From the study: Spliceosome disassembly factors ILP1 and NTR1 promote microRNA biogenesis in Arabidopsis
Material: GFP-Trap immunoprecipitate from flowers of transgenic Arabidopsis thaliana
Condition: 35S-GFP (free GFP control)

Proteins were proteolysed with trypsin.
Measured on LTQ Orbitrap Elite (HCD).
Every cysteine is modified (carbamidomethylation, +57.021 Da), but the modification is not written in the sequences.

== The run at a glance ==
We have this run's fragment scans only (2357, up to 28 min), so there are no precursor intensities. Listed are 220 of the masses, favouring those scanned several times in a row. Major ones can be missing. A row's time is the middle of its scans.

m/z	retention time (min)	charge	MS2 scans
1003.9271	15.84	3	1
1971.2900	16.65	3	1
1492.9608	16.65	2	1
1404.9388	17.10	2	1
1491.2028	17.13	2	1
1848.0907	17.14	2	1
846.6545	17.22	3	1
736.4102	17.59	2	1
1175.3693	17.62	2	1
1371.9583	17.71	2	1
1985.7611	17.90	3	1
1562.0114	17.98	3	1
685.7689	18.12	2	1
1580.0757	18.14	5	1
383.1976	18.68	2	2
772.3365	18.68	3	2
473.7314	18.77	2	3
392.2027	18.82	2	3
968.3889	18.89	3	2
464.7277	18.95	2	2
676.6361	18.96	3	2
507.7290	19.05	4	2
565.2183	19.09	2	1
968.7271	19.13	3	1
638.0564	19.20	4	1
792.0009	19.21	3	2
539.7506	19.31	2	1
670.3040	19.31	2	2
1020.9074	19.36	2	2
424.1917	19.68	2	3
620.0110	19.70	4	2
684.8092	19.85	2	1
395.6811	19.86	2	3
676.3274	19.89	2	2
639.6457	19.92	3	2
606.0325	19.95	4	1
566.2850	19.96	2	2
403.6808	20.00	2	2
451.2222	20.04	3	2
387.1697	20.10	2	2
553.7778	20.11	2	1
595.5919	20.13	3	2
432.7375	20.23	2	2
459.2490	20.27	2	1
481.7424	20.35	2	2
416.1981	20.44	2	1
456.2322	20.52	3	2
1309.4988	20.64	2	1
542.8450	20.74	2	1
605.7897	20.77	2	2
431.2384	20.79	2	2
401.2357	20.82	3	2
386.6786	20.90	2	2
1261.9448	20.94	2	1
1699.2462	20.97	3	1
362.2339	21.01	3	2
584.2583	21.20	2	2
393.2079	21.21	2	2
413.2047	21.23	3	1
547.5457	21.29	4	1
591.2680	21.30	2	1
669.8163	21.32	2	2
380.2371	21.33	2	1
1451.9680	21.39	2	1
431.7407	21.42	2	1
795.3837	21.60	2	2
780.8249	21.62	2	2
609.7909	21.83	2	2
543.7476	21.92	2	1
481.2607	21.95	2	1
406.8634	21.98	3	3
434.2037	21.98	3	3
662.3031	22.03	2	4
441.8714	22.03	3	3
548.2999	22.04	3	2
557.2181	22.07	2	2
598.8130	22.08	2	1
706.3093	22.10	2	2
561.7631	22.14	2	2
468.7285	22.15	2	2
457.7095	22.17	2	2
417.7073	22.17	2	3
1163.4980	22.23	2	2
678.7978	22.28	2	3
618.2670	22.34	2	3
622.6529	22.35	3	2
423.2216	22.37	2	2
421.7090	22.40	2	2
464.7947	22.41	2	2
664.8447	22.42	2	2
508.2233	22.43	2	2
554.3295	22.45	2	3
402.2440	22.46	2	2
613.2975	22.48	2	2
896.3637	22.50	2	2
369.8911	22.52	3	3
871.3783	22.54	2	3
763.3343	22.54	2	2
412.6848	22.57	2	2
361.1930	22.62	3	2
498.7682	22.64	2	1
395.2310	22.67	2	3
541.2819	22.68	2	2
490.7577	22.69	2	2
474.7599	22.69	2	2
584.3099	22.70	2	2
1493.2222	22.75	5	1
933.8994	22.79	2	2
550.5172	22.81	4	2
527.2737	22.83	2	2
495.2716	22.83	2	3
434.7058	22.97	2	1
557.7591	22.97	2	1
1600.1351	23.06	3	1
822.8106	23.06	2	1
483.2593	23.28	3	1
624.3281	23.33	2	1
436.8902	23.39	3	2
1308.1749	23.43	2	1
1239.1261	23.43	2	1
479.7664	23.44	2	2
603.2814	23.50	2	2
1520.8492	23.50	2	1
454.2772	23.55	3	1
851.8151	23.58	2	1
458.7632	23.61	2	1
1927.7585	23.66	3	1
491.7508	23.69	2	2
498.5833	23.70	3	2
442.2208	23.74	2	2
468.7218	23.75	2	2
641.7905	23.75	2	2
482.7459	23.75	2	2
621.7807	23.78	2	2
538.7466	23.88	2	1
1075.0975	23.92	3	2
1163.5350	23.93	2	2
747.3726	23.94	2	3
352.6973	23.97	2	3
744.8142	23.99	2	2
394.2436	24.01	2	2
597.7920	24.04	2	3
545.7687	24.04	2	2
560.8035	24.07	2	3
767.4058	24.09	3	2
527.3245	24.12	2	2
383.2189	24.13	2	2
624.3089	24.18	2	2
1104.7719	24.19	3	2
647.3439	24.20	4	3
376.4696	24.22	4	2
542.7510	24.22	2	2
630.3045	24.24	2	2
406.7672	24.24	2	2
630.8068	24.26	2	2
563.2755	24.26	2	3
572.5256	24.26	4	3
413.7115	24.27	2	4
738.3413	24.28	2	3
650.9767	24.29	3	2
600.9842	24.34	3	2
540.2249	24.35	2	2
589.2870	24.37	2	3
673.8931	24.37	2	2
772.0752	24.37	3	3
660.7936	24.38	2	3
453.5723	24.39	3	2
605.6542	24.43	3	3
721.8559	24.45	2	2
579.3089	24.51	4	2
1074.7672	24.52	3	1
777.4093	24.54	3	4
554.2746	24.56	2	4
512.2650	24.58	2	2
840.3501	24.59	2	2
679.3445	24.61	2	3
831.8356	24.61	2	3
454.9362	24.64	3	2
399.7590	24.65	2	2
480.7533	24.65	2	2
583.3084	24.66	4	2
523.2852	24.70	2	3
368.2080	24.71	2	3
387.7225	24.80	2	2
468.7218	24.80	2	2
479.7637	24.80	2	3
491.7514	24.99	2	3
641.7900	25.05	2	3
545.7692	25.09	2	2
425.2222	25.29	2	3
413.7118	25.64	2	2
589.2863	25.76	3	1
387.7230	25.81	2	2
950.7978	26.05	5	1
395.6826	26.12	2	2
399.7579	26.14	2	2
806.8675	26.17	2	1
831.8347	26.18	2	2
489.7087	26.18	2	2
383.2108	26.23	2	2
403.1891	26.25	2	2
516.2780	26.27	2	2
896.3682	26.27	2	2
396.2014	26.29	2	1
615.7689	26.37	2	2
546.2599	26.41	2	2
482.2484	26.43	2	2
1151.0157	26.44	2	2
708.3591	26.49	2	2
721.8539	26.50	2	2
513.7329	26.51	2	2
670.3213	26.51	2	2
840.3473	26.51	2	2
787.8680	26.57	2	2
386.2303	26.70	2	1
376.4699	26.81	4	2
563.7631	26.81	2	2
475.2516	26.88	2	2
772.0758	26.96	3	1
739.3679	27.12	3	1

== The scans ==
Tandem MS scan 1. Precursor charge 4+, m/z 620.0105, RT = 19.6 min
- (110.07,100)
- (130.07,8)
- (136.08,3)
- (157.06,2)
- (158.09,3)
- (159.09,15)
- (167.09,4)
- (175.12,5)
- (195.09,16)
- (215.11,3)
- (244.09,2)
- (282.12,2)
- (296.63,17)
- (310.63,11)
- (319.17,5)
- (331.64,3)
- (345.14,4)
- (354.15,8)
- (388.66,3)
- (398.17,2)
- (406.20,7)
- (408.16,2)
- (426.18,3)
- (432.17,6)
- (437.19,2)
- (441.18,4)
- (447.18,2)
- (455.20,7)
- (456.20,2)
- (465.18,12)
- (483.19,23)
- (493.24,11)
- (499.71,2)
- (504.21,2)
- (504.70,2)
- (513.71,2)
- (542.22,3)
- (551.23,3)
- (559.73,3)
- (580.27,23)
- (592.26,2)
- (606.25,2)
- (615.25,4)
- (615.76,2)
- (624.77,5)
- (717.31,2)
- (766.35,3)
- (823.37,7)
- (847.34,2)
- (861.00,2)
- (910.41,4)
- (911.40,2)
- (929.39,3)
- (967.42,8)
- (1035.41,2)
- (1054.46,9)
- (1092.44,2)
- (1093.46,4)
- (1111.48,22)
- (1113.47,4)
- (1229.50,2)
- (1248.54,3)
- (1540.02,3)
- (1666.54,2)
Fragment assignments:
175.12 → y1
319.17 → y3
406.20 → y4
493.24 → y5
580.27 → y6
766.35 → y7
823.37 → y8
910.41 → y9
967.42 → y10
1054.46 → y11
1111.48 → y12
1248.54 → y13
624.77 → y13++
717.31 → y15++
929.39 → y19++
195.09 → b2
282.12 → b3
426.18 → b5
483.19 → b6
310.63 → b7++
354.15 → b8++
441.18 → b10++
551.23 → b12++
1229.50 → b13
615.25 → b13++
456.20 → b14+++
504.21 → b16+++
158.09 → y1-NH3
215.11 → y2-NH3
1093.46 → y12-H2O
408.16 → b5-H2O
465.18 → b6-H2O
345.14 → b8-H2O++
388.66 → b9-H2O++
432.17 → b10-H2O++
513.71 → b11-H2O++
542.22 → b12-H2O++
606.25 → b13-H2O++
847.34 → b19-H2O++
167.09 → a2
455.20 → a6
615.76 → precursor-NH3++++
110.07 → imm. H
136.08 → imm. Y
159.09 → imm. W
Best hit: HGSGSGHSSSYGQHGSGSGWSSSSGR (prob. 0.99)
From: Hornerin (HRNR, Q86YZ3, Homo sapiens), a common contaminant

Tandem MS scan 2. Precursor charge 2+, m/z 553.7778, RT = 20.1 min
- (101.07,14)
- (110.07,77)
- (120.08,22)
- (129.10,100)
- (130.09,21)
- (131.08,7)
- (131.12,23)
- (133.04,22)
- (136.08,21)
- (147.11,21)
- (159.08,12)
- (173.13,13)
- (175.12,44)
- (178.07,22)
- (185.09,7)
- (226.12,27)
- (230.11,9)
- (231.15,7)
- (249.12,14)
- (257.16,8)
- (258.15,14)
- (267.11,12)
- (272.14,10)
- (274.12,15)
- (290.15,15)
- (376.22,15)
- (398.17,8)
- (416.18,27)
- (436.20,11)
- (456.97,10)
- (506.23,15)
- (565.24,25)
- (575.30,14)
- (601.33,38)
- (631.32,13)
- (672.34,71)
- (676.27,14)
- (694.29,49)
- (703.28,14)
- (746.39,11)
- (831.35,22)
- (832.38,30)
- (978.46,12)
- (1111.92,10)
Fragment assignments:
147.11 → y1
376.22 → y3
601.33 → y5
978.46 → y8
506.23 → b4
129.10 → y1-H2O
130.09 → y1-NH3
257.16 → y2-H2O
258.15 → y2-NH3
101.07 → imm. Q
120.08 → imm. F
Best hit: KFDDPQTQK (prob. 0.98)
From: Heat shock 70 kDa protein 10, mitochondrial (HSP70-10, Q9LDZ0)

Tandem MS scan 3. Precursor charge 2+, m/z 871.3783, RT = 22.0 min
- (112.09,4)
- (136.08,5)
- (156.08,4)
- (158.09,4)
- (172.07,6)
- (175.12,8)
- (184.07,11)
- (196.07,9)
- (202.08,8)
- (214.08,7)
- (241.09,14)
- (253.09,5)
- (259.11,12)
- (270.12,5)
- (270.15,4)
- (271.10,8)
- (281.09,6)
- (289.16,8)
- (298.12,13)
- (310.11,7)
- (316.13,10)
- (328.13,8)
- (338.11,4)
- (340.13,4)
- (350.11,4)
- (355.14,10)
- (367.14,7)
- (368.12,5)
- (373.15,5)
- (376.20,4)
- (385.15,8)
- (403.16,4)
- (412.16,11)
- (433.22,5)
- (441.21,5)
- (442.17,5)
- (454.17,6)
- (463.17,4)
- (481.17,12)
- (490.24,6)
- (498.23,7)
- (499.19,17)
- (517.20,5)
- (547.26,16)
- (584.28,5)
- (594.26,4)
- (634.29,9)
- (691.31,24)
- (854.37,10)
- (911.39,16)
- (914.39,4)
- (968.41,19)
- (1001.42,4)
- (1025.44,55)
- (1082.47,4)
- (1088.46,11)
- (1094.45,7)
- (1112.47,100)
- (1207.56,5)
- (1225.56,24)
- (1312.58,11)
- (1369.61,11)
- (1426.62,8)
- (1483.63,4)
Fragment assignments:
175.12 → y1
289.16 → y3
376.20 → y4
433.22 → y5
490.24 → y6
547.26 → y7
634.29 → y8
691.31 → y9
854.37 → y10
911.39 → y11
968.41 → y12
1025.44 → y13
1112.47 → y14
1225.56 → y15
1312.58 → y16
1369.61 → y17
1426.62 → y18
1483.63 → y19
202.08 → b3
259.11 → b4
316.13 → b5
373.15 → b6
517.20 → b8
158.09 → y1-NH3
1094.45 → y14-H2O
1207.56 → y15-H2O
184.07 → b3-H2O
241.09 → b4-H2O
298.12 → b5-H2O
355.14 → b6-H2O
412.16 → b7-H2O
499.19 → b8-H2O
172.07 → int. GGG
112.09 → imm. R-NH3
136.08 → imm. Y
Best hit: GGSGGGGSISGGGYGSGGGSGGR (prob. 0.99)
From: Keratin, type II cytoskeletal 2 epidermal (KRT2, P35908, Homo sapiens) (or a close relative), a common contaminant

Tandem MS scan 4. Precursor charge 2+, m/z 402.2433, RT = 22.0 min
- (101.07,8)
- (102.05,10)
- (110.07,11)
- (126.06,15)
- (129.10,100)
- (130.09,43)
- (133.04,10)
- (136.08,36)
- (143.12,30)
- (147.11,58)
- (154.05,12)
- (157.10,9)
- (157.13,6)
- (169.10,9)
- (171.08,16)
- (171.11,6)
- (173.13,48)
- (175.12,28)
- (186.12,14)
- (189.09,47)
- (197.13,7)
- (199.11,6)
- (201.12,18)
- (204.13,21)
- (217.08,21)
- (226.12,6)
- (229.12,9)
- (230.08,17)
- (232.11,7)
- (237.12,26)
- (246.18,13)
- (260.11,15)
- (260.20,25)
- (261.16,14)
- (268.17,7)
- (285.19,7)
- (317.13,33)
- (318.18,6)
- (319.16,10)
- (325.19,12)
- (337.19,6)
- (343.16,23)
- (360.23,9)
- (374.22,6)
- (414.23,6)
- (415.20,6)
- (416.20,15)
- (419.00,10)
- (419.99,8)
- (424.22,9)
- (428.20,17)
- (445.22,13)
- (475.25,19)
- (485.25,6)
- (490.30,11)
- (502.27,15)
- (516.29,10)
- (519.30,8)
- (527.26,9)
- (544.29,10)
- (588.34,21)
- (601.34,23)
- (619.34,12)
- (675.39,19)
Fragment assignments:
147.11 → y1
260.20 → y2
519.30 → y4
675.39 → y6
186.12 → b2
285.19 → b3
445.22 → b4
544.29 → b5
129.10 → y1-H2O
130.09 → y1-NH3
502.27 → y4-NH3
601.34 → y5-NH3
169.10 → b2-NH3
268.17 → b3-NH3
428.20 → b4-NH3
527.26 → b5-NH3
516.29 → a5
317.13 → int. GVC
416.20 → int. GVCV
133.04 → imm. C(cam)
Best hit: KGVCVLK (prob. 0.98)
From: DEAD-box ATP-dependent RNA helicase 12 (RH12, Q9M2E0) (or a close relative)

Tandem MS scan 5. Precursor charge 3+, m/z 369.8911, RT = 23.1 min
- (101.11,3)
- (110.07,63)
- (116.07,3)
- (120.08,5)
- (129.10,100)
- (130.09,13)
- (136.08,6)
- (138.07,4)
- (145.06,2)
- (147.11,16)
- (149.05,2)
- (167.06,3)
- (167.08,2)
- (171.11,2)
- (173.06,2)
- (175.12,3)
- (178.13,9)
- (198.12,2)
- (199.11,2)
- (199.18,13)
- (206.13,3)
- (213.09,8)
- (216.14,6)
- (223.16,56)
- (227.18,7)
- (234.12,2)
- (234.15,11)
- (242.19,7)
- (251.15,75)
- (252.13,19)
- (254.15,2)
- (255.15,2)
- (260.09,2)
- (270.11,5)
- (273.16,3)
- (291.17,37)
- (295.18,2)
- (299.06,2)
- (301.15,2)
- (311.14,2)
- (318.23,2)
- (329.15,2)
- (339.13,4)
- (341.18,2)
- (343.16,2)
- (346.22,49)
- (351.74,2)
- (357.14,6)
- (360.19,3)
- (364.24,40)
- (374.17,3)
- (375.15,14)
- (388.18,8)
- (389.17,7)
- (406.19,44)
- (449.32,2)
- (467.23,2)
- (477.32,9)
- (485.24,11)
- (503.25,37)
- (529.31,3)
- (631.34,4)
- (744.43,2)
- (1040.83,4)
Fragment assignments:
147.11 → y1
234.15 → y2
291.17 → y3
406.19 → y4
503.25 → y5
252.13 → y5++
631.34 → y6
744.43 → y7
251.15 → b2
364.24 → b3
477.32 → b4
351.74 → b6++
129.10 → y1-H2O
130.09 → y1-NH3
216.14 → y2-H2O
273.16 → y3-H2O
388.18 → y4-H2O
389.17 → y4-NH3
485.24 → y5-H2O
346.22 → b3-H2O
223.16 → a2
449.32 → a4
145.06 → int. GS
173.06 → int. N[Deamidated]G
199.18 → int. LI-CO
213.09 → int. PN[Deamidated]
227.18 → int. LI
242.19 → int. LK
260.09 → int. N[Deamidated]GS
270.11 → int. PN[Deamidated]G
341.18 → int. KPN[Deamidated]
357.14 → int. PN[Deamidated]GS
101.11 → imm. K
110.07 → imm. H
Best hit: HLILKPN[Deamidated]GSK (prob. 0.99)
From: Vegetative storage protein 1 (VSP1, O49195)

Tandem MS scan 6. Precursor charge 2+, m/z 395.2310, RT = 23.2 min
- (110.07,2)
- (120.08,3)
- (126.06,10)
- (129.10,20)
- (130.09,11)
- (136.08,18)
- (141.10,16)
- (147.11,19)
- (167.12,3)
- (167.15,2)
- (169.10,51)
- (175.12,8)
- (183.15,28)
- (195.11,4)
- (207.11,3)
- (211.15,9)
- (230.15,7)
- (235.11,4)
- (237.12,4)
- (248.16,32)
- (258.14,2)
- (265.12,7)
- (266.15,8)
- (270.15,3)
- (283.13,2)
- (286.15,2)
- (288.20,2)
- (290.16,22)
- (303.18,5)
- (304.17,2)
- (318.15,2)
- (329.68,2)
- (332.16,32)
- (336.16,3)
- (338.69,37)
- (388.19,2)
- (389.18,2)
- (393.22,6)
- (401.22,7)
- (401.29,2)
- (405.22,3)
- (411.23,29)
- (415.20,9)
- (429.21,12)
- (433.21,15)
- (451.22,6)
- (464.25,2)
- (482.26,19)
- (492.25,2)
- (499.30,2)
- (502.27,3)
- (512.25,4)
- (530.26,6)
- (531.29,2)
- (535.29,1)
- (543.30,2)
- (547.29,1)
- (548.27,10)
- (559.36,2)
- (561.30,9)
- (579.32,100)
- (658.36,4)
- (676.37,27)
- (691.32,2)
Fragment assignments:
147.11 → y1
248.16 → y2
411.23 → y3
482.26 → y4
579.32 → y5
290.16 → y5++
676.37 → y6
338.69 → y6++
211.15 → b2
129.10 → y1-H2O
130.09 → y1-NH3
230.15 → y2-H2O
393.22 → y3-H2O
464.25 → y4-H2O
561.30 → y5-H2O
658.36 → y6-H2O
329.68 → y6-H2O++
183.15 → a2
141.10 → int. PA-CO
167.12 → int. PP-CO
169.10 → int. PA
195.11 → int. PP
207.11 → int. AY-CO
235.11 → int. AY
237.12 → int. YT-CO
265.12 → int. YT
266.15 → int. PPA
318.15 → int. AYT-H2O
332.16 → int. PAY
336.16 → int. AYT
429.21 → int. PPAY
433.21 → int. PAYT
530.26 → int. PPAYT
136.08 → imm. Y
Best hit: IPPAYTK (prob. 0.90)
From: Ribulose bisphosphate carboxylase large chain (rbcL, O03042)

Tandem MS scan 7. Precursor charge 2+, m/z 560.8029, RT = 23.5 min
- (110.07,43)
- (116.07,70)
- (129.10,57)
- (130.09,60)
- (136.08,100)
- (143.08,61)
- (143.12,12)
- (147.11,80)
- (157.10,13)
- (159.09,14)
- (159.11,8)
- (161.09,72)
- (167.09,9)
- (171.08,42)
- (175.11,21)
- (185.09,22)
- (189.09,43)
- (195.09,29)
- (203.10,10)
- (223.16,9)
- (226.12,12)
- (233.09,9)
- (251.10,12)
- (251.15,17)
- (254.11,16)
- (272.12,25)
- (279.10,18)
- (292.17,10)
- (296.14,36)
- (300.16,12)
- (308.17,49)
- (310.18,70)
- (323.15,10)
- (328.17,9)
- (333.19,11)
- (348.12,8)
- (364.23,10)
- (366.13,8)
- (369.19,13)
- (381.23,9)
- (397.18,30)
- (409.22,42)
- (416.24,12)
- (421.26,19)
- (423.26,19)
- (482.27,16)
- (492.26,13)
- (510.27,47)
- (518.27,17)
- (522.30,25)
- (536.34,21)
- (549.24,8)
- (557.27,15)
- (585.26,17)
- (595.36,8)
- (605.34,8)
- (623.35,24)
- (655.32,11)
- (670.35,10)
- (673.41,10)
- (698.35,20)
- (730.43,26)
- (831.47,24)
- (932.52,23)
Fragment assignments:
147.11 → y1
310.18 → y2
423.26 → y3
536.34 → y4
673.41 → y5
730.43 → y6
831.47 → y7
416.24 → y7++
932.52 → y8
189.09 → b2
585.26 → b6
698.35 → b7
129.10 → y1-H2O
130.09 → y1-NH3
292.17 → y2-H2O
171.08 → b2-H2O
272.12 → b3-H2O
161.09 → a2
557.27 → a6
670.35 → a7
167.09 → int. GH-CO
175.11 → int. TT-CO
185.09 → int. TT-H2O
195.09 → int. GH
203.10 → int. TT
223.16 → int. HL-CO
251.15 → int. HL
296.14 → int. TGH
308.17 → int. GHL
364.23 → int. HLI
397.18 → int. TTGH
409.22 → int. TGHL
421.26 → int. GHLI
110.07 → imm. H
136.08 → imm. Y
Best hit: STTTGHLIYK (prob. 0.99)
From: Elongation factor 1-alpha 1 (A1, P0DH99)

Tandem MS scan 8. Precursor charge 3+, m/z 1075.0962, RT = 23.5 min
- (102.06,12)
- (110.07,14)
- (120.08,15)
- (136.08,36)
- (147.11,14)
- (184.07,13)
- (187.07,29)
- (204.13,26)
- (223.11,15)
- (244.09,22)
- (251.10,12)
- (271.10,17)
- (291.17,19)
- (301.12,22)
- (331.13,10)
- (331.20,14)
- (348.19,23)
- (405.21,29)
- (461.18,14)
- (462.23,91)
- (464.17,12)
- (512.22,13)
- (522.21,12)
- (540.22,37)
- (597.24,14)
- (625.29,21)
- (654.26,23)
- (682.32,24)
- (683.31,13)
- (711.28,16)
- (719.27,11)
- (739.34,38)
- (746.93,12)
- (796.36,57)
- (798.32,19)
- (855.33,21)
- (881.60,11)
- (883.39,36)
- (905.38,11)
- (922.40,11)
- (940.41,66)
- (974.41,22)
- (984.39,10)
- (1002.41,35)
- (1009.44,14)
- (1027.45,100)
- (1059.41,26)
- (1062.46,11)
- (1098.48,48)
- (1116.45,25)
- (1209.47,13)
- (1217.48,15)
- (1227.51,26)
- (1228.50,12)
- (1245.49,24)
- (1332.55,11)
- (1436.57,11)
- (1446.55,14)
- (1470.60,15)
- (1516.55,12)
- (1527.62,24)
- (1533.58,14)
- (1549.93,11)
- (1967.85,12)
Fragment assignments:
147.11 → y1
204.13 → y2
291.17 → y3
348.19 → y4
405.21 → y5
462.23 → y6
625.29 → y7
682.32 → y8
739.34 → y9
796.36 → y10
883.39 → y11
940.41 → y12
1027.45 → y13
1098.48 → y14
1227.51 → y15
1470.60 → y18
1527.62 → y19
540.22 → b7
597.24 → b8
654.26 → b9
711.28 → b10
798.32 → b11
855.33 → b12
1002.41 → b13
1059.41 → b14
1116.45 → b15
1245.49 → b16
1446.55 → b19
1533.58 → b20
223.11 → y6-NH3++
922.40 → y12-H2O
1009.44 → y13-H2O
184.07 → b3-H2O
522.21 → b7-H2O
984.39 → b13-H2O
974.41 → a13
187.07 → int. GE
244.09 → int. GGE
251.10 → int. SY
301.12 → int. GGGE
331.13 → int. GGES
102.06 → imm. E
110.07 → imm. H
120.08 → imm. F
136.08 → imm. Y
Best hit: GGSGGSHGGGSGFGGESGGSYGGGEEASGSGGGYGGGSGK (prob. 0.99)
From: Keratin, type I cytoskeletal 9 (KRT9, P35527, Homo sapiens) (or a close relative), a common contaminant

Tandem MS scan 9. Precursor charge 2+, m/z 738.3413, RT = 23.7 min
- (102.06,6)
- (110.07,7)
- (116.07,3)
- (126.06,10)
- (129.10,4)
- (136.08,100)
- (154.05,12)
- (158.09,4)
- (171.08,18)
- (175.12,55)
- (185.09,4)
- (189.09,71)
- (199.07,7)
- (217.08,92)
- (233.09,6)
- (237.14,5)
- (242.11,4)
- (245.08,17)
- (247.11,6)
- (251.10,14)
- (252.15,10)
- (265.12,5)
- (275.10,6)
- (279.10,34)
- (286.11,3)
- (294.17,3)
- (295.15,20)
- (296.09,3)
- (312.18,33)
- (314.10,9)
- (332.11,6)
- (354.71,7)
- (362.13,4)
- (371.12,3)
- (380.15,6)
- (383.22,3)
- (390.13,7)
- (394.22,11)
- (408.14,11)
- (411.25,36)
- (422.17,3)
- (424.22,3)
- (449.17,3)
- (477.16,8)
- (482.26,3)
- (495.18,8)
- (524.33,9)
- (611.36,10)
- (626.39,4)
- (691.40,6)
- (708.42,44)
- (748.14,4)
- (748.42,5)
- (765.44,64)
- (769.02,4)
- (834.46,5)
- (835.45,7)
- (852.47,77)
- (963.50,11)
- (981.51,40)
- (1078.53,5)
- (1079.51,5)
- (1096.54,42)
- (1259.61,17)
Fragment assignments:
175.12 → y1
312.18 → y2
411.25 → y3
524.33 → y4
611.36 → y5
708.42 → y6
354.71 → y6++
765.44 → y7
383.22 → y7++
852.47 → y8
981.51 → y9
1096.54 → y10
1259.61 → y11
217.08 → b2
380.15 → b3
495.18 → b4
158.09 → y1-NH3
294.17 → y2-H2O
295.15 → y2-NH3
394.22 → y3-NH3
691.40 → y6-NH3
748.42 → y7-NH3
834.46 → y8-H2O
835.45 → y8-NH3
963.50 → y9-H2O
482.26 → y9-H2O++
1078.53 → y10-H2O
1079.51 → y10-NH3
199.07 → b2-H2O
362.13 → b3-H2O
477.16 → b4-H2O
189.09 → a2
185.09 → int. PS
237.14 → int. VH
242.11 → int. SGP
245.08 → int. DE
251.10 → int. YD-CO
279.10 → int. YD
314.10 → int. DES-H2O
332.11 → int. DES
390.13 → int. EYD-H2O
408.14 → int. EYD
102.06 → imm. E
110.07 → imm. H
136.08 → imm. Y
Best hit: SEYDESGPSIVHR (prob. 0.99)
From: Actin-7 (ACT7, P53492)

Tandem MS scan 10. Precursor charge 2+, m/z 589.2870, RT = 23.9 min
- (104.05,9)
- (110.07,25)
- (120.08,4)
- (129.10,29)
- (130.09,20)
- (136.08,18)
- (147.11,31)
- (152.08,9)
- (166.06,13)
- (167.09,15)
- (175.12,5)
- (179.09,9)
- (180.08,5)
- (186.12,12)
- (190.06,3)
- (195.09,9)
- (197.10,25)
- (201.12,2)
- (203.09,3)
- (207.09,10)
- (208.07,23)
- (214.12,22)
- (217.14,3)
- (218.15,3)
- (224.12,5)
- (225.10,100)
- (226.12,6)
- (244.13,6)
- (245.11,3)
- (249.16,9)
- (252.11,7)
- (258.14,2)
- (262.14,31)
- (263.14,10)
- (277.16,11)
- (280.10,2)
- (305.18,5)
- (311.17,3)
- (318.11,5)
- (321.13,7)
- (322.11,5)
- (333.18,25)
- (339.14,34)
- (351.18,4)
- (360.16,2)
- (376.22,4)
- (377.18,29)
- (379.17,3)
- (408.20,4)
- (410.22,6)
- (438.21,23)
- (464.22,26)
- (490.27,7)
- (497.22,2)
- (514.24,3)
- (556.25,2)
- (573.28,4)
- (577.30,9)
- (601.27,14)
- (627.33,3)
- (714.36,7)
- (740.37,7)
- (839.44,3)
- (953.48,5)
Fragment assignments:
147.11 → y1
262.14 → y2
333.18 → y3
464.22 → y4
577.30 → y5
740.37 → y6
839.44 → y7
953.48 → y8
225.10 → b2
339.14 → b3
438.21 → b4
601.27 → b5
714.36 → b6
129.10 → y1-H2O
130.09 → y1-NH3
244.13 → y2-H2O
245.11 → y2-NH3
207.09 → b2-H2O
321.13 → b3-H2O
322.11 → b3-NH3
197.10 → a2
410.22 → a4
573.28 → a5
186.12 → int. NV-CO
203.09 → int. MA
214.12 → int. NV
224.12 → int. HN-CO
249.16 → int. YI-CO
252.11 → int. HN
263.14 → int. VY
277.16 → int. YI
318.11 → int. MAD
351.18 → int. HNV
376.22 → int. VYI
377.18 → int. NVY
408.20 → int. YIM
490.27 → int. NVYI
514.24 → int. HNVY
104.05 → imm. M
110.07 → imm. H
136.08 → imm. Y
Best hit: SHNVYIMADK (prob. 0.99)
From: Green fluorescent protein (GFP, P42212, Aequorea victoria)

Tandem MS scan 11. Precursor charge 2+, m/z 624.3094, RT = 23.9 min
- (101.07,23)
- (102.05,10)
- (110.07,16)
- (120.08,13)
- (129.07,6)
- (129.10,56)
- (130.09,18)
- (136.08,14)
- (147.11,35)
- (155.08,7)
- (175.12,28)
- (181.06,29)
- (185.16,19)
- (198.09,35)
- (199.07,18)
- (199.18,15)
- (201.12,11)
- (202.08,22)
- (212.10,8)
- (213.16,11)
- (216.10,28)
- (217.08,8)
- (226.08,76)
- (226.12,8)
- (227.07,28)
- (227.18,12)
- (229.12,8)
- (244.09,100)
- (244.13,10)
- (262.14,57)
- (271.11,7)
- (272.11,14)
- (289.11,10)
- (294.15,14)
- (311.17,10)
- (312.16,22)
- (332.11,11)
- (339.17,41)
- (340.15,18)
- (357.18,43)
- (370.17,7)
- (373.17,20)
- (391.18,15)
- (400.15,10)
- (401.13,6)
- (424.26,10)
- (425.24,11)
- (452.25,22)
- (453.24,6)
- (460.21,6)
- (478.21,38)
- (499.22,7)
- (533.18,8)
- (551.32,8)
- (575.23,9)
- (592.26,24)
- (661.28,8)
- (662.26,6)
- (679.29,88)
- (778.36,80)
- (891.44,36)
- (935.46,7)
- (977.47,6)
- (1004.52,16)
Fragment assignments:
147.11 → y1
262.14 → y2
391.18 → y3
478.21 → y4
592.26 → y5
679.29 → y6
340.15 → y6++
778.36 → y7
891.44 → y8
1004.52 → y9
244.09 → b2
357.18 → b3
129.10 → y1-H2O
130.09 → y1-NH3
244.13 → y2-H2O
373.17 → y3-H2O
460.21 → y4-H2O
575.23 → y5-NH3
661.28 → y6-H2O
662.26 → y6-NH3
226.08 → b2-H2O
227.07 → b2-NH3
339.17 → b3-H2O
452.25 → b4-H2O
453.24 → b4-NH3
551.32 → b5-H2O
101.07 → a1
216.10 → a2
185.16 → int. IV-CO
199.07 → int. SE-H2O
199.18 → int. II-CO
201.12 → int. DI-CO
202.08 → int. SN
213.16 → int. IV
217.08 → int. SE
227.18 → int. II
229.12 → int. DI
271.11 → int. SNS-H2O
289.11 → int. SNS
332.11 → int. SED
102.05 → imm. E
Best hit: QDIIVSNSEDK (prob. 0.99)
From: Coatomer subunit alpha-1 (At1g62020, Q94A40) (or a close relative)

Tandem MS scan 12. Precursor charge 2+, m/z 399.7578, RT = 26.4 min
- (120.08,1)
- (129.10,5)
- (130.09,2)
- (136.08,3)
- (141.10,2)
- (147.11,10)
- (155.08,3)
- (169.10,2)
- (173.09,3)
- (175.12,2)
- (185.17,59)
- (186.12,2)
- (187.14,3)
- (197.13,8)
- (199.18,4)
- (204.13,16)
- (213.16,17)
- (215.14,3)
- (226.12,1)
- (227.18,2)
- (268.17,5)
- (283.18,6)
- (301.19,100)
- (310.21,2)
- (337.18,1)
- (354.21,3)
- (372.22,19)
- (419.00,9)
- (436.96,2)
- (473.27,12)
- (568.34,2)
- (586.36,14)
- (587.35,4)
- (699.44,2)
Fragment assignments:
147.11 → y1
204.13 → y2
301.19 → y3
372.22 → y4
473.27 → y5
586.36 → y6
699.44 → y7
213.16 → b2
129.10 → y1-H2O
130.09 → y1-NH3
186.12 → y2-H2O
283.18 → y3-H2O
354.21 → y4-H2O
568.34 → y6-H2O
185.17 → a2
141.10 → int. AP-CO
155.08 → int. PG
169.10 → int. AP
173.09 → int. TA
187.14 → int. IT-CO
197.13 → int. IT-H2O
199.18 → int. II-CO
215.14 → int. IT
226.12 → int. APG
227.18 → int. II
Best hit: VIITAPGK (prob. 0.50); or VLITAPGK (prob. 0.50)
From: Glyceraldehyde-3-phosphate dehydrogenase GAPA1, chloroplastic (GAPA1, P25856) (or a close relative)

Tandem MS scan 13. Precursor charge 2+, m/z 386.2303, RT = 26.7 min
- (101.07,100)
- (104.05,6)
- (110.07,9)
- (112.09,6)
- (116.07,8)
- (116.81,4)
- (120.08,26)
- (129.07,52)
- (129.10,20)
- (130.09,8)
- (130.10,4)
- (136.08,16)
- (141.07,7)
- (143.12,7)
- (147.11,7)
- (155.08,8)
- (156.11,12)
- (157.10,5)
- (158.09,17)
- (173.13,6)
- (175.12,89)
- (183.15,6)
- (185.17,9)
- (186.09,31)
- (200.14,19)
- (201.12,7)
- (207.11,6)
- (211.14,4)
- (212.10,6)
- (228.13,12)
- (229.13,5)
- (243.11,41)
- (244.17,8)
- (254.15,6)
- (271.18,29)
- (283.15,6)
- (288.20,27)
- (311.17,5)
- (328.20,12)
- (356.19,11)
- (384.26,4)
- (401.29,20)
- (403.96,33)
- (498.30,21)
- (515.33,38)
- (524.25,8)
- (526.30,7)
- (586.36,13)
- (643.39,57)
Fragment assignments:
175.12 → y1
288.20 → y2
401.29 → y3
515.33 → y4
586.36 → y5
643.39 → y6
129.07 → b2
186.09 → b3
271.18 → y2-NH3
384.26 → y3-NH3
498.30 → y4-NH3
101.07 → a2
158.09 → a3
200.14 → int. NI-CO
228.13 → int. NI
243.11 → int. GAN
356.19 → int. GANI
112.09 → imm. R-NH3
Best hit: GAGANILR (prob. 0.90)
From: ADP,ATP carrier protein 1, mitochondrial (AAC1, P31167) (or a close relative)

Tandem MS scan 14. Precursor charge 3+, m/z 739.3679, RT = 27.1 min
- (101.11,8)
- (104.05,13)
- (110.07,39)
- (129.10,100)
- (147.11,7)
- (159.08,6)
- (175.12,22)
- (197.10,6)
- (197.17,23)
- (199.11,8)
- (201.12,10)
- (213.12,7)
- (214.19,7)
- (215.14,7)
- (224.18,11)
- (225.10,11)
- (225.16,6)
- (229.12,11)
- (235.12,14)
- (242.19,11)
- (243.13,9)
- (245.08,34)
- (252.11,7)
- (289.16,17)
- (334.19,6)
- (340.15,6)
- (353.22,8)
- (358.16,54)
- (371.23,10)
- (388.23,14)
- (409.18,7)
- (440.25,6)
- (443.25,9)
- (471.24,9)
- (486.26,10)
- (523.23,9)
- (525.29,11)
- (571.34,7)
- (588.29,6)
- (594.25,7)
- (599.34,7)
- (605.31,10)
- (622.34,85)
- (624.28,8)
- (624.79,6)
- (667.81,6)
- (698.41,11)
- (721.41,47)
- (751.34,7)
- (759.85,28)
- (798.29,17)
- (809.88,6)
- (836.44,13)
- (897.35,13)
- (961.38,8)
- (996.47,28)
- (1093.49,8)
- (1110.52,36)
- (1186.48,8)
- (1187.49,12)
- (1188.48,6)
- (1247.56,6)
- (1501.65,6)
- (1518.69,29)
Fragment assignments:
175.12 → y1
289.16 → y2
388.23 → y3
525.29 → y4
622.34 → y5
721.41 → y6
836.44 → y7
996.47 → y8
1110.52 → y9
1247.56 → y10
667.81 → y11++
1518.69 → y13
759.85 → y13++
242.19 → b2
371.23 → b3
486.26 → b4
599.34 → b5
698.41 → b6
605.31 → y5-NH3
1093.49 → y9-NH3
1501.65 → y13-NH3
751.34 → y13-NH3++
224.18 → b2-H2O
225.16 → b2-NH3
353.22 → b3-H2O
235.12 → b4-NH3++
101.11 → a1
214.19 → a2
197.10 → int. SH-CO
201.12 → int. DI-CO
215.14 → int. LE-CO
225.10 → int. SH
229.12 → int. DI
243.13 → int. LE
245.08 → int. ED
252.11 → int. HN
334.19 → int. VPH
340.15 → int. LED-H2O
358.16 → int. LED
409.18 → int. PSSH
471.24 → int. LEDI
523.23 → int. PSSHN
110.07 → imm. H
Best hit: KLEDIVPSSHNCDVPHVNR (prob. 0.99)
From: Eukaryotic translation initiation factor 5A-2 (ELF5A-2, Q93VP3) (or a close relative)

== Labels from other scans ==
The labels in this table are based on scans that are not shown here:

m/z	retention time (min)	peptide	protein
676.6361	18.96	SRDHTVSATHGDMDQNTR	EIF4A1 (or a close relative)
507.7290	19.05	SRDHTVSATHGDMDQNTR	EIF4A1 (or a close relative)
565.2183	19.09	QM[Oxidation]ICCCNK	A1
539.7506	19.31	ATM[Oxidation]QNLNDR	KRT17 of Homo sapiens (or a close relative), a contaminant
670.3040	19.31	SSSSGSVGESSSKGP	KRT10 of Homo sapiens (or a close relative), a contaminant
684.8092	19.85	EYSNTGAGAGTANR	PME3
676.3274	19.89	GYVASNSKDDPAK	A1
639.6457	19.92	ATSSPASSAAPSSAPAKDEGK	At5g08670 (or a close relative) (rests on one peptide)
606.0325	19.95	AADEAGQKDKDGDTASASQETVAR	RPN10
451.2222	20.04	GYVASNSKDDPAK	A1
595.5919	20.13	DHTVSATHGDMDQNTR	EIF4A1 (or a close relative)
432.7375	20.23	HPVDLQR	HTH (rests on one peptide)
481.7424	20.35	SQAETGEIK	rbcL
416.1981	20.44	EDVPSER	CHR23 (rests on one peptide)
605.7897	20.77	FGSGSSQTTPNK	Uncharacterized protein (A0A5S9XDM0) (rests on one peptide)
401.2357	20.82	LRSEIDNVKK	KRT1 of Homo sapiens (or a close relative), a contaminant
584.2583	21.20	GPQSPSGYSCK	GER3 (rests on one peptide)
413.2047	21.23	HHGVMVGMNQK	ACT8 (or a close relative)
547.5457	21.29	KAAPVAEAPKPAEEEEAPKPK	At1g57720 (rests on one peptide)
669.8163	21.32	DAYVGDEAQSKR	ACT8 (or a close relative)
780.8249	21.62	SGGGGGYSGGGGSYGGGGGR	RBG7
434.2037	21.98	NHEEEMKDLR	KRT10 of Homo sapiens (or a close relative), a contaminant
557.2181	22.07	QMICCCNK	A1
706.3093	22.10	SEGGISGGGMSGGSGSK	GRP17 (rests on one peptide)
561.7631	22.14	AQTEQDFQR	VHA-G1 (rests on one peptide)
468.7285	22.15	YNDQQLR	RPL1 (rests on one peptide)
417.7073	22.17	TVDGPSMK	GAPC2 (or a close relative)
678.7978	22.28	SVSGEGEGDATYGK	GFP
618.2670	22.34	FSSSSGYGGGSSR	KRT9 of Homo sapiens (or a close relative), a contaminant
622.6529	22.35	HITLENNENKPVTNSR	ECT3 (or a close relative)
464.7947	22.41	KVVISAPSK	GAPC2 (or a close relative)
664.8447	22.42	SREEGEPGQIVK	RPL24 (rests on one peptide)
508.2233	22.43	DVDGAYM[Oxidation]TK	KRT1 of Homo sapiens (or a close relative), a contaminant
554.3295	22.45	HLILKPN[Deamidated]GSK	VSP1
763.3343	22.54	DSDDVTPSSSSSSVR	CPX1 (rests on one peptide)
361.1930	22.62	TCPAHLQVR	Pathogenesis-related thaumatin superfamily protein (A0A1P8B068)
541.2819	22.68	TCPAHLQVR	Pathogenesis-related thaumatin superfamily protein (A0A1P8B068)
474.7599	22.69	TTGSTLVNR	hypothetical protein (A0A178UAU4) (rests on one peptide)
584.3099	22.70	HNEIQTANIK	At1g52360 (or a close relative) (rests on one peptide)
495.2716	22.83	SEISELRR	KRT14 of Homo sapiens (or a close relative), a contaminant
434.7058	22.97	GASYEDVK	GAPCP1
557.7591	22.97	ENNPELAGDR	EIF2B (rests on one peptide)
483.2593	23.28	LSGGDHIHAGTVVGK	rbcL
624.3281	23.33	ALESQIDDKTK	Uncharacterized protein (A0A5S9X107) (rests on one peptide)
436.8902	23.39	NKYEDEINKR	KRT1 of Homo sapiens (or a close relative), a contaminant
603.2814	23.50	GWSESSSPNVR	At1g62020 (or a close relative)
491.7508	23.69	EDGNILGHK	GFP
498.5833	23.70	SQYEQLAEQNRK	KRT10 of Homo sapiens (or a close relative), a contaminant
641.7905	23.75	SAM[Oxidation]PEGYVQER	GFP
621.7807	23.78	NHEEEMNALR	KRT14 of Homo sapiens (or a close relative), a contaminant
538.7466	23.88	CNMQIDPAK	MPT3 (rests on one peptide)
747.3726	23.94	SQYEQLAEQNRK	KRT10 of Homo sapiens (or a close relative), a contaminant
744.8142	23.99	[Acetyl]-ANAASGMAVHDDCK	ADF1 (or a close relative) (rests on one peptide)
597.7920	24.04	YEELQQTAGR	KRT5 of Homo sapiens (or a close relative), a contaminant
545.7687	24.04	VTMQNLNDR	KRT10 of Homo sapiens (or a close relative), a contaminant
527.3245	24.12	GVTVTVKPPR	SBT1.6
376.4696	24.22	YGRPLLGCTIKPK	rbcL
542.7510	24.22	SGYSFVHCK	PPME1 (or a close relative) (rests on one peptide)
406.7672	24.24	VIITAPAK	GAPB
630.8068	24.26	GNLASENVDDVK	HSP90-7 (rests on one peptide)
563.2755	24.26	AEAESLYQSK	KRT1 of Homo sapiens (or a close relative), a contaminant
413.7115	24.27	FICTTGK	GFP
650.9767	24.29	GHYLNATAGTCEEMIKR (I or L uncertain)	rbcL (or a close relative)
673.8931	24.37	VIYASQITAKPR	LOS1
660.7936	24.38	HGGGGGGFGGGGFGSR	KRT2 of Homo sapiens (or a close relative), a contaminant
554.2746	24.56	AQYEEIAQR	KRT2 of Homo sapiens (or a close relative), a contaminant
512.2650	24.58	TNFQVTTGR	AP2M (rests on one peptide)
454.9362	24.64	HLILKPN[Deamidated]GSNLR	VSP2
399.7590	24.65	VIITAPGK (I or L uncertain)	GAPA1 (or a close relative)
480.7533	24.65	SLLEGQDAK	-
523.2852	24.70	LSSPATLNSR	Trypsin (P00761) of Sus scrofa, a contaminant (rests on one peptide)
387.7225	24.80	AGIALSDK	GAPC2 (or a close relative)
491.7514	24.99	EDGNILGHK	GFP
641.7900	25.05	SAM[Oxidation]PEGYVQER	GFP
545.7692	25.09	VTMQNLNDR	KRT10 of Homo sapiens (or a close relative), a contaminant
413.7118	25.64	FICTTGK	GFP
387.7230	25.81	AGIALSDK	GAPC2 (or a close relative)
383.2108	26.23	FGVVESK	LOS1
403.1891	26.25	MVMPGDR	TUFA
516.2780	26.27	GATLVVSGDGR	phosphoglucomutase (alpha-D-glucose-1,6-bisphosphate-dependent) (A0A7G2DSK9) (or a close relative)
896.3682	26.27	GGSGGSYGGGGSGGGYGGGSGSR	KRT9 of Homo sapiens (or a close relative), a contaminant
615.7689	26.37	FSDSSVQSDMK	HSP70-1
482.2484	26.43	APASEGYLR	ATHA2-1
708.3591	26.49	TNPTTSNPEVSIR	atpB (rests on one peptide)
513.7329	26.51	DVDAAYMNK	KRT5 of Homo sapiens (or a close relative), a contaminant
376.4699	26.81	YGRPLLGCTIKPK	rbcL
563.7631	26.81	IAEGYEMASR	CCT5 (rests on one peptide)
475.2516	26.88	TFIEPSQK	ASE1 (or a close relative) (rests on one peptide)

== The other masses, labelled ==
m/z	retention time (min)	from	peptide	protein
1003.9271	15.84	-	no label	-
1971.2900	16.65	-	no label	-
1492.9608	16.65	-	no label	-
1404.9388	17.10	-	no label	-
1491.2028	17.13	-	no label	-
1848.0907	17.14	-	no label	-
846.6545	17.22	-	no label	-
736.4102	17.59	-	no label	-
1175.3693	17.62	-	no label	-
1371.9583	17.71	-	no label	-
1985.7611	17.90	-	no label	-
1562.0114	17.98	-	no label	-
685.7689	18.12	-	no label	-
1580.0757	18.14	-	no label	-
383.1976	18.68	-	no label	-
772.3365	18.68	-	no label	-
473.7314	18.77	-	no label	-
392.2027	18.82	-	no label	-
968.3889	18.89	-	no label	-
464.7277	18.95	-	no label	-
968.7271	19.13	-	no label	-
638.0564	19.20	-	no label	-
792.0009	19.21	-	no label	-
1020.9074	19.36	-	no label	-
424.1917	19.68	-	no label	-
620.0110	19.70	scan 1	HGSGSGHSSSYGQHGSGSGWSSSSGR	HRNR of Homo sapiens, a contaminant
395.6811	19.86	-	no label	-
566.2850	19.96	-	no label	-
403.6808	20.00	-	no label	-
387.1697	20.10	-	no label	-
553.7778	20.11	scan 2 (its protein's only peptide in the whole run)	KFDDPQTQK	HSP70-10 (rests on one peptide)
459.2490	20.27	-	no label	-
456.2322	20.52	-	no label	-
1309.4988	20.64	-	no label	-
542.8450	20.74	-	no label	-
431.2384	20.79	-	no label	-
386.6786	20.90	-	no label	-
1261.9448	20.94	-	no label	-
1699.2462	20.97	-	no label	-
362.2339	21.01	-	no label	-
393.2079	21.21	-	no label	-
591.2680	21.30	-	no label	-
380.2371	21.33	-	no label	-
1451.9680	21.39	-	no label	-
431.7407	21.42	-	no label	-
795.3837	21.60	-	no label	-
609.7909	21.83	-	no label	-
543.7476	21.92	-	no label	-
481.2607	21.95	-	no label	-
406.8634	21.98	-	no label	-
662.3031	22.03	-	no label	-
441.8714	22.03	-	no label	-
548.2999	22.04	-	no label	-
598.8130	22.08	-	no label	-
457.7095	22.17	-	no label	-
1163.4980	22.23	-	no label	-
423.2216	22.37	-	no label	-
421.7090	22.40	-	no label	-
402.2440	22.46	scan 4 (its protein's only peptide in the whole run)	KGVCVLK	RH12 (or a close relative) (rests on one peptide)
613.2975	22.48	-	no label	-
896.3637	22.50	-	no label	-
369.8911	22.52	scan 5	HLILKPN[Deamidated]GSK	VSP1
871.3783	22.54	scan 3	GGSGGGGSISGGGYGSGGGSGGR	KRT2 of Homo sapiens (or a close relative), a contaminant
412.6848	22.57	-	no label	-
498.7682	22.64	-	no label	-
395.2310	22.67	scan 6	IPPAYTK	rbcL
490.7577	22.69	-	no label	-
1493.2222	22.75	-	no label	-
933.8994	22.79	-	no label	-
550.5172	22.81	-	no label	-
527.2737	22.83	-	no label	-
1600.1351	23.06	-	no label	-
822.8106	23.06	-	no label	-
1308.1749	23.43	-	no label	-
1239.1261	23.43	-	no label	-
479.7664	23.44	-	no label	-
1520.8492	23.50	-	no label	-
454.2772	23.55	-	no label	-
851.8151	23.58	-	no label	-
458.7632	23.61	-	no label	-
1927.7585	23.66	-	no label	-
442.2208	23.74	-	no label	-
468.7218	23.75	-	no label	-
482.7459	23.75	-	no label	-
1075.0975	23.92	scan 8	GGSGGSHGGGSGFGGESGGSYGGGEEASGSGGGYGGGSGK	KRT9 of Homo sapiens (or a close relative), a contaminant
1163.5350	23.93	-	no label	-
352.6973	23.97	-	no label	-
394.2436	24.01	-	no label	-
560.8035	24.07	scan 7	STTTGHLIYK	A1
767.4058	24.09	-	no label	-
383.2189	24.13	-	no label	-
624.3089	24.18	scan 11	QDIIVSNSEDK	At1g62020 (or a close relative)
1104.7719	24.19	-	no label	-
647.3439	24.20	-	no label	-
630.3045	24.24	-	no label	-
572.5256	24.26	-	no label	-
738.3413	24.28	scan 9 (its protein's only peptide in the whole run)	SEYDESGPSIVHR	ACT7 (rests on one peptide)
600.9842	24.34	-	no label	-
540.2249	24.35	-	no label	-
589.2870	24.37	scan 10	SHNVYIMADK	GFP
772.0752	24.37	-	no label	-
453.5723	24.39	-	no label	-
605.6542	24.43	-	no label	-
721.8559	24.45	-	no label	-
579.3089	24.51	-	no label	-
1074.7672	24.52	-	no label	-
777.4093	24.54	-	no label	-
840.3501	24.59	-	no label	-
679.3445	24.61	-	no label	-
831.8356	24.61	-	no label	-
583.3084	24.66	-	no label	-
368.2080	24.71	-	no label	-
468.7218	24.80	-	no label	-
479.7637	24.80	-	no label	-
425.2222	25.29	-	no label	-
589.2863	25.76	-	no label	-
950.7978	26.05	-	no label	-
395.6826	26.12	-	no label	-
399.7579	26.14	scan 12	VIITAPGK (I or L uncertain)	GAPA1 (or a close relative)
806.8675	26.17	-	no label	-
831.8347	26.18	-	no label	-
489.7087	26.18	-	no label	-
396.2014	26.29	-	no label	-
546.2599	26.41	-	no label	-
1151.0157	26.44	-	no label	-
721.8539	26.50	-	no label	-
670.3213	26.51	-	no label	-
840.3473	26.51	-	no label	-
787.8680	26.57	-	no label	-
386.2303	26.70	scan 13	GAGANILR	AAC1 (or a close relative)
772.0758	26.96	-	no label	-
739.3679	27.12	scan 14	KLEDIVPSSHNCDVPHVNR	ELF5A-2 (or a close relative)

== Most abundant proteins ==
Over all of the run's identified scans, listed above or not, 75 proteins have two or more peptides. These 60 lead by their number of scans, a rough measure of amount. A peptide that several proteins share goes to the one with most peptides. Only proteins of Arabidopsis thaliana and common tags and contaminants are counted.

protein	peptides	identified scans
Keratin, type II cytoskeletal 1 (KRT1, P04264, Homo sapiens), a common contaminant	17	39
Green fluorescent protein (GFP, P42212, Aequorea victoria)	13	35
Keratin, type I cytoskeletal 10 (KRT10, P13645, Homo sapiens), a common contaminant	10	28
Keratin, type II cytoskeletal 2 epidermal (KRT2, P35908, Homo sapiens), a common contaminant	13	26
Keratin, type I cytoskeletal 9 (KRT9, P35527, Homo sapiens), a common contaminant	7	18
Ribulose bisphosphate carboxylase large chain (rbcL, O03042)	8	17
Elongation factor 1-alpha 1 (A1, P0DH99)	7	15
Actin-8 (ACT8, Q96293) (or a close relative)	8	13
Eukaryotic initiation factor 4A-1 (EIF4A1, P41376)	6	12
Keratin, type I cytoskeletal 14 (KRT14, P02533, Homo sapiens), a common contaminant	6	12
Keratin, type II cytoskeletal 5 (KRT5, P13647, Homo sapiens), a common contaminant	7	10
Keratin, type I cytoskeletal 16 (KRT16, P08779, Homo sapiens), a common contaminant	6	9
Vegetative storage protein 1 (VSP1, O49195)	3	9
Heat shock 70 kDa protein 1 (HSP70-1, P22953)	7	8
Glyceraldehyde-3-phosphate dehydrogenase GAPC2, cytosolic (GAPC2, Q9FX54) (or a close relative)	4	8
Glycine-rich RNA-binding protein 7 (RBG7, Q03250)	5	7
Keratin, type II cytoskeletal 6B (KRT6B, P04259, Homo sapiens), a common contaminant	5	7
Tubulin beta-3 chain (TUBB3, Q9ASR0) (or a close relative)	4	7
Elongation factor 2 (LOS1, Q9ASR1)	5	6
Glyceraldehyde-3-phosphate dehydrogenase GAPB, chloroplastic (GAPB, P25857)	4	6
Hornerin (HRNR, Q86YZ3, Homo sapiens), a common contaminant	4	6
Glyceraldehyde-3-phosphate dehydrogenase GAPA1, chloroplastic (GAPA1, P25856)	3	6
Fructose-bisphosphate aldolase 8, cytosolic (FBA8, Q9LF98)	4	5
Myrosinase 2 (TGG2, Q9C5C2)	4	5
Actin-11 (ACT11, P53496) (or a close relative)	2	5
Pathogenesis-related thaumatin superfamily protein (At2g28790, A0A1P8B068)	2	5
Eukaryotic translation initiation factor 5A-2 (ELF5A-2, Q93VP3)	4	4
Subtilisin-like protease SBT1.6 (SBT1.6, O49607)	4	4
Tubulin alpha-2 chain (TUBA2, B9DGT7) (or a close relative)	3	4
Beta-D-glucopyranosyl abscisate beta-glucosidase (BGLU18, Q9SE50)	3	4
phosphoglucomutase (alpha-D-glucose-1,6-bisphosphate-dependent) (AT9943_LOCUS2029, A0A7G2DSK9)	3	4
Plant UBX domain-containing protein 10 (PUX10, Q9M0N1)	3	3
Large ribosomal subunit protein uL23z (RPL23AA, Q8LD46) (or a close relative)	3	3
T-complex protein 1 subunit beta (CCT2, Q940P8)	3	3
Elongation factor Tu, chloroplastic (TUFA, P17745)	3	3
ADP,ATP carrier protein 1, mitochondrial (AAC1, P31167) (or a close relative)	3	3
Glyceraldehyde-3-phosphate dehydrogenase GAPCP1, chloroplastic (GAPCP1, Q9SAJ6)	3	3
Nucleoside diphosphate kinase 1 (NDK1, P39207)	3	3
Clathrin light chain 2 (CLC2, O04209)	3	3
Brefeldin A-inhibited guanine nucleotide-exchange protein 5 (BIG5, F4IXW2)	3	3
Uncharacterized protein At5g39570 (At5g39570, Q9FKA5)	3	3
Heat shock 70 kDa protein BIP2 (BIP2, Q39043) (or a close relative)	3	3
DUF1216 domain-containing protein (At3g28790, A0A654FGT3)	3	3
F17A17.37 protein (ATHA2-1, Q9SFB1)	3	3
AmmeMemoRadiSam system protein B (At2g25280, Q9SIR5)	3	3
Vegetative storage protein 2 (VSP2, O82122)	2	3
26S proteasome non-ATPase regulatory subunit 4 homolog (RPN10, P55034)	2	3
hypothetical protein (AT9943_LOCUS19623, A0A7G2FBV7) (or a close relative)	2	3
Fructose-bisphosphate aldolase 1, chloroplastic (FBA1, Q9SJU4) (or a close relative)	2	2
Clathrin heavy chain 1 (CHC1, Q0WNJ6)	2	2
YTH domain-containing protein ECT3 (ECT3, F4K1Z0)	2	2
Coatomer subunit beta-1 (At4g31480, Q9SV21) (or a close relative)	2	2
Eukaryotic initiation factor 4A-2 (TIF4A-2, P41377)	2	2
3-oxoacyl-[acyl-carrier-protein] synthase I, chloroplastic (KAS1, P52410)	2	2
Pectinesterase/pectinesterase inhibitor 3 (PME3, O49006)	2	2
Probable cinnamyl alcohol dehydrogenase 9 (CAD9, P42734)	2	2
Small ribosomal subunit protein RACK1z (RACK1A, O24456)	2	2
Heat shock 70 kDa protein 7, chloroplastic (HSP70-7, Q9LTX9) (or a close relative)	2	2
Transcription initiation factor TFIID subunit 15b (TAF15B, Q94KD0)	2	2
T-complex protein 1 subunit eta (CCT7, Q9SF16)	2	2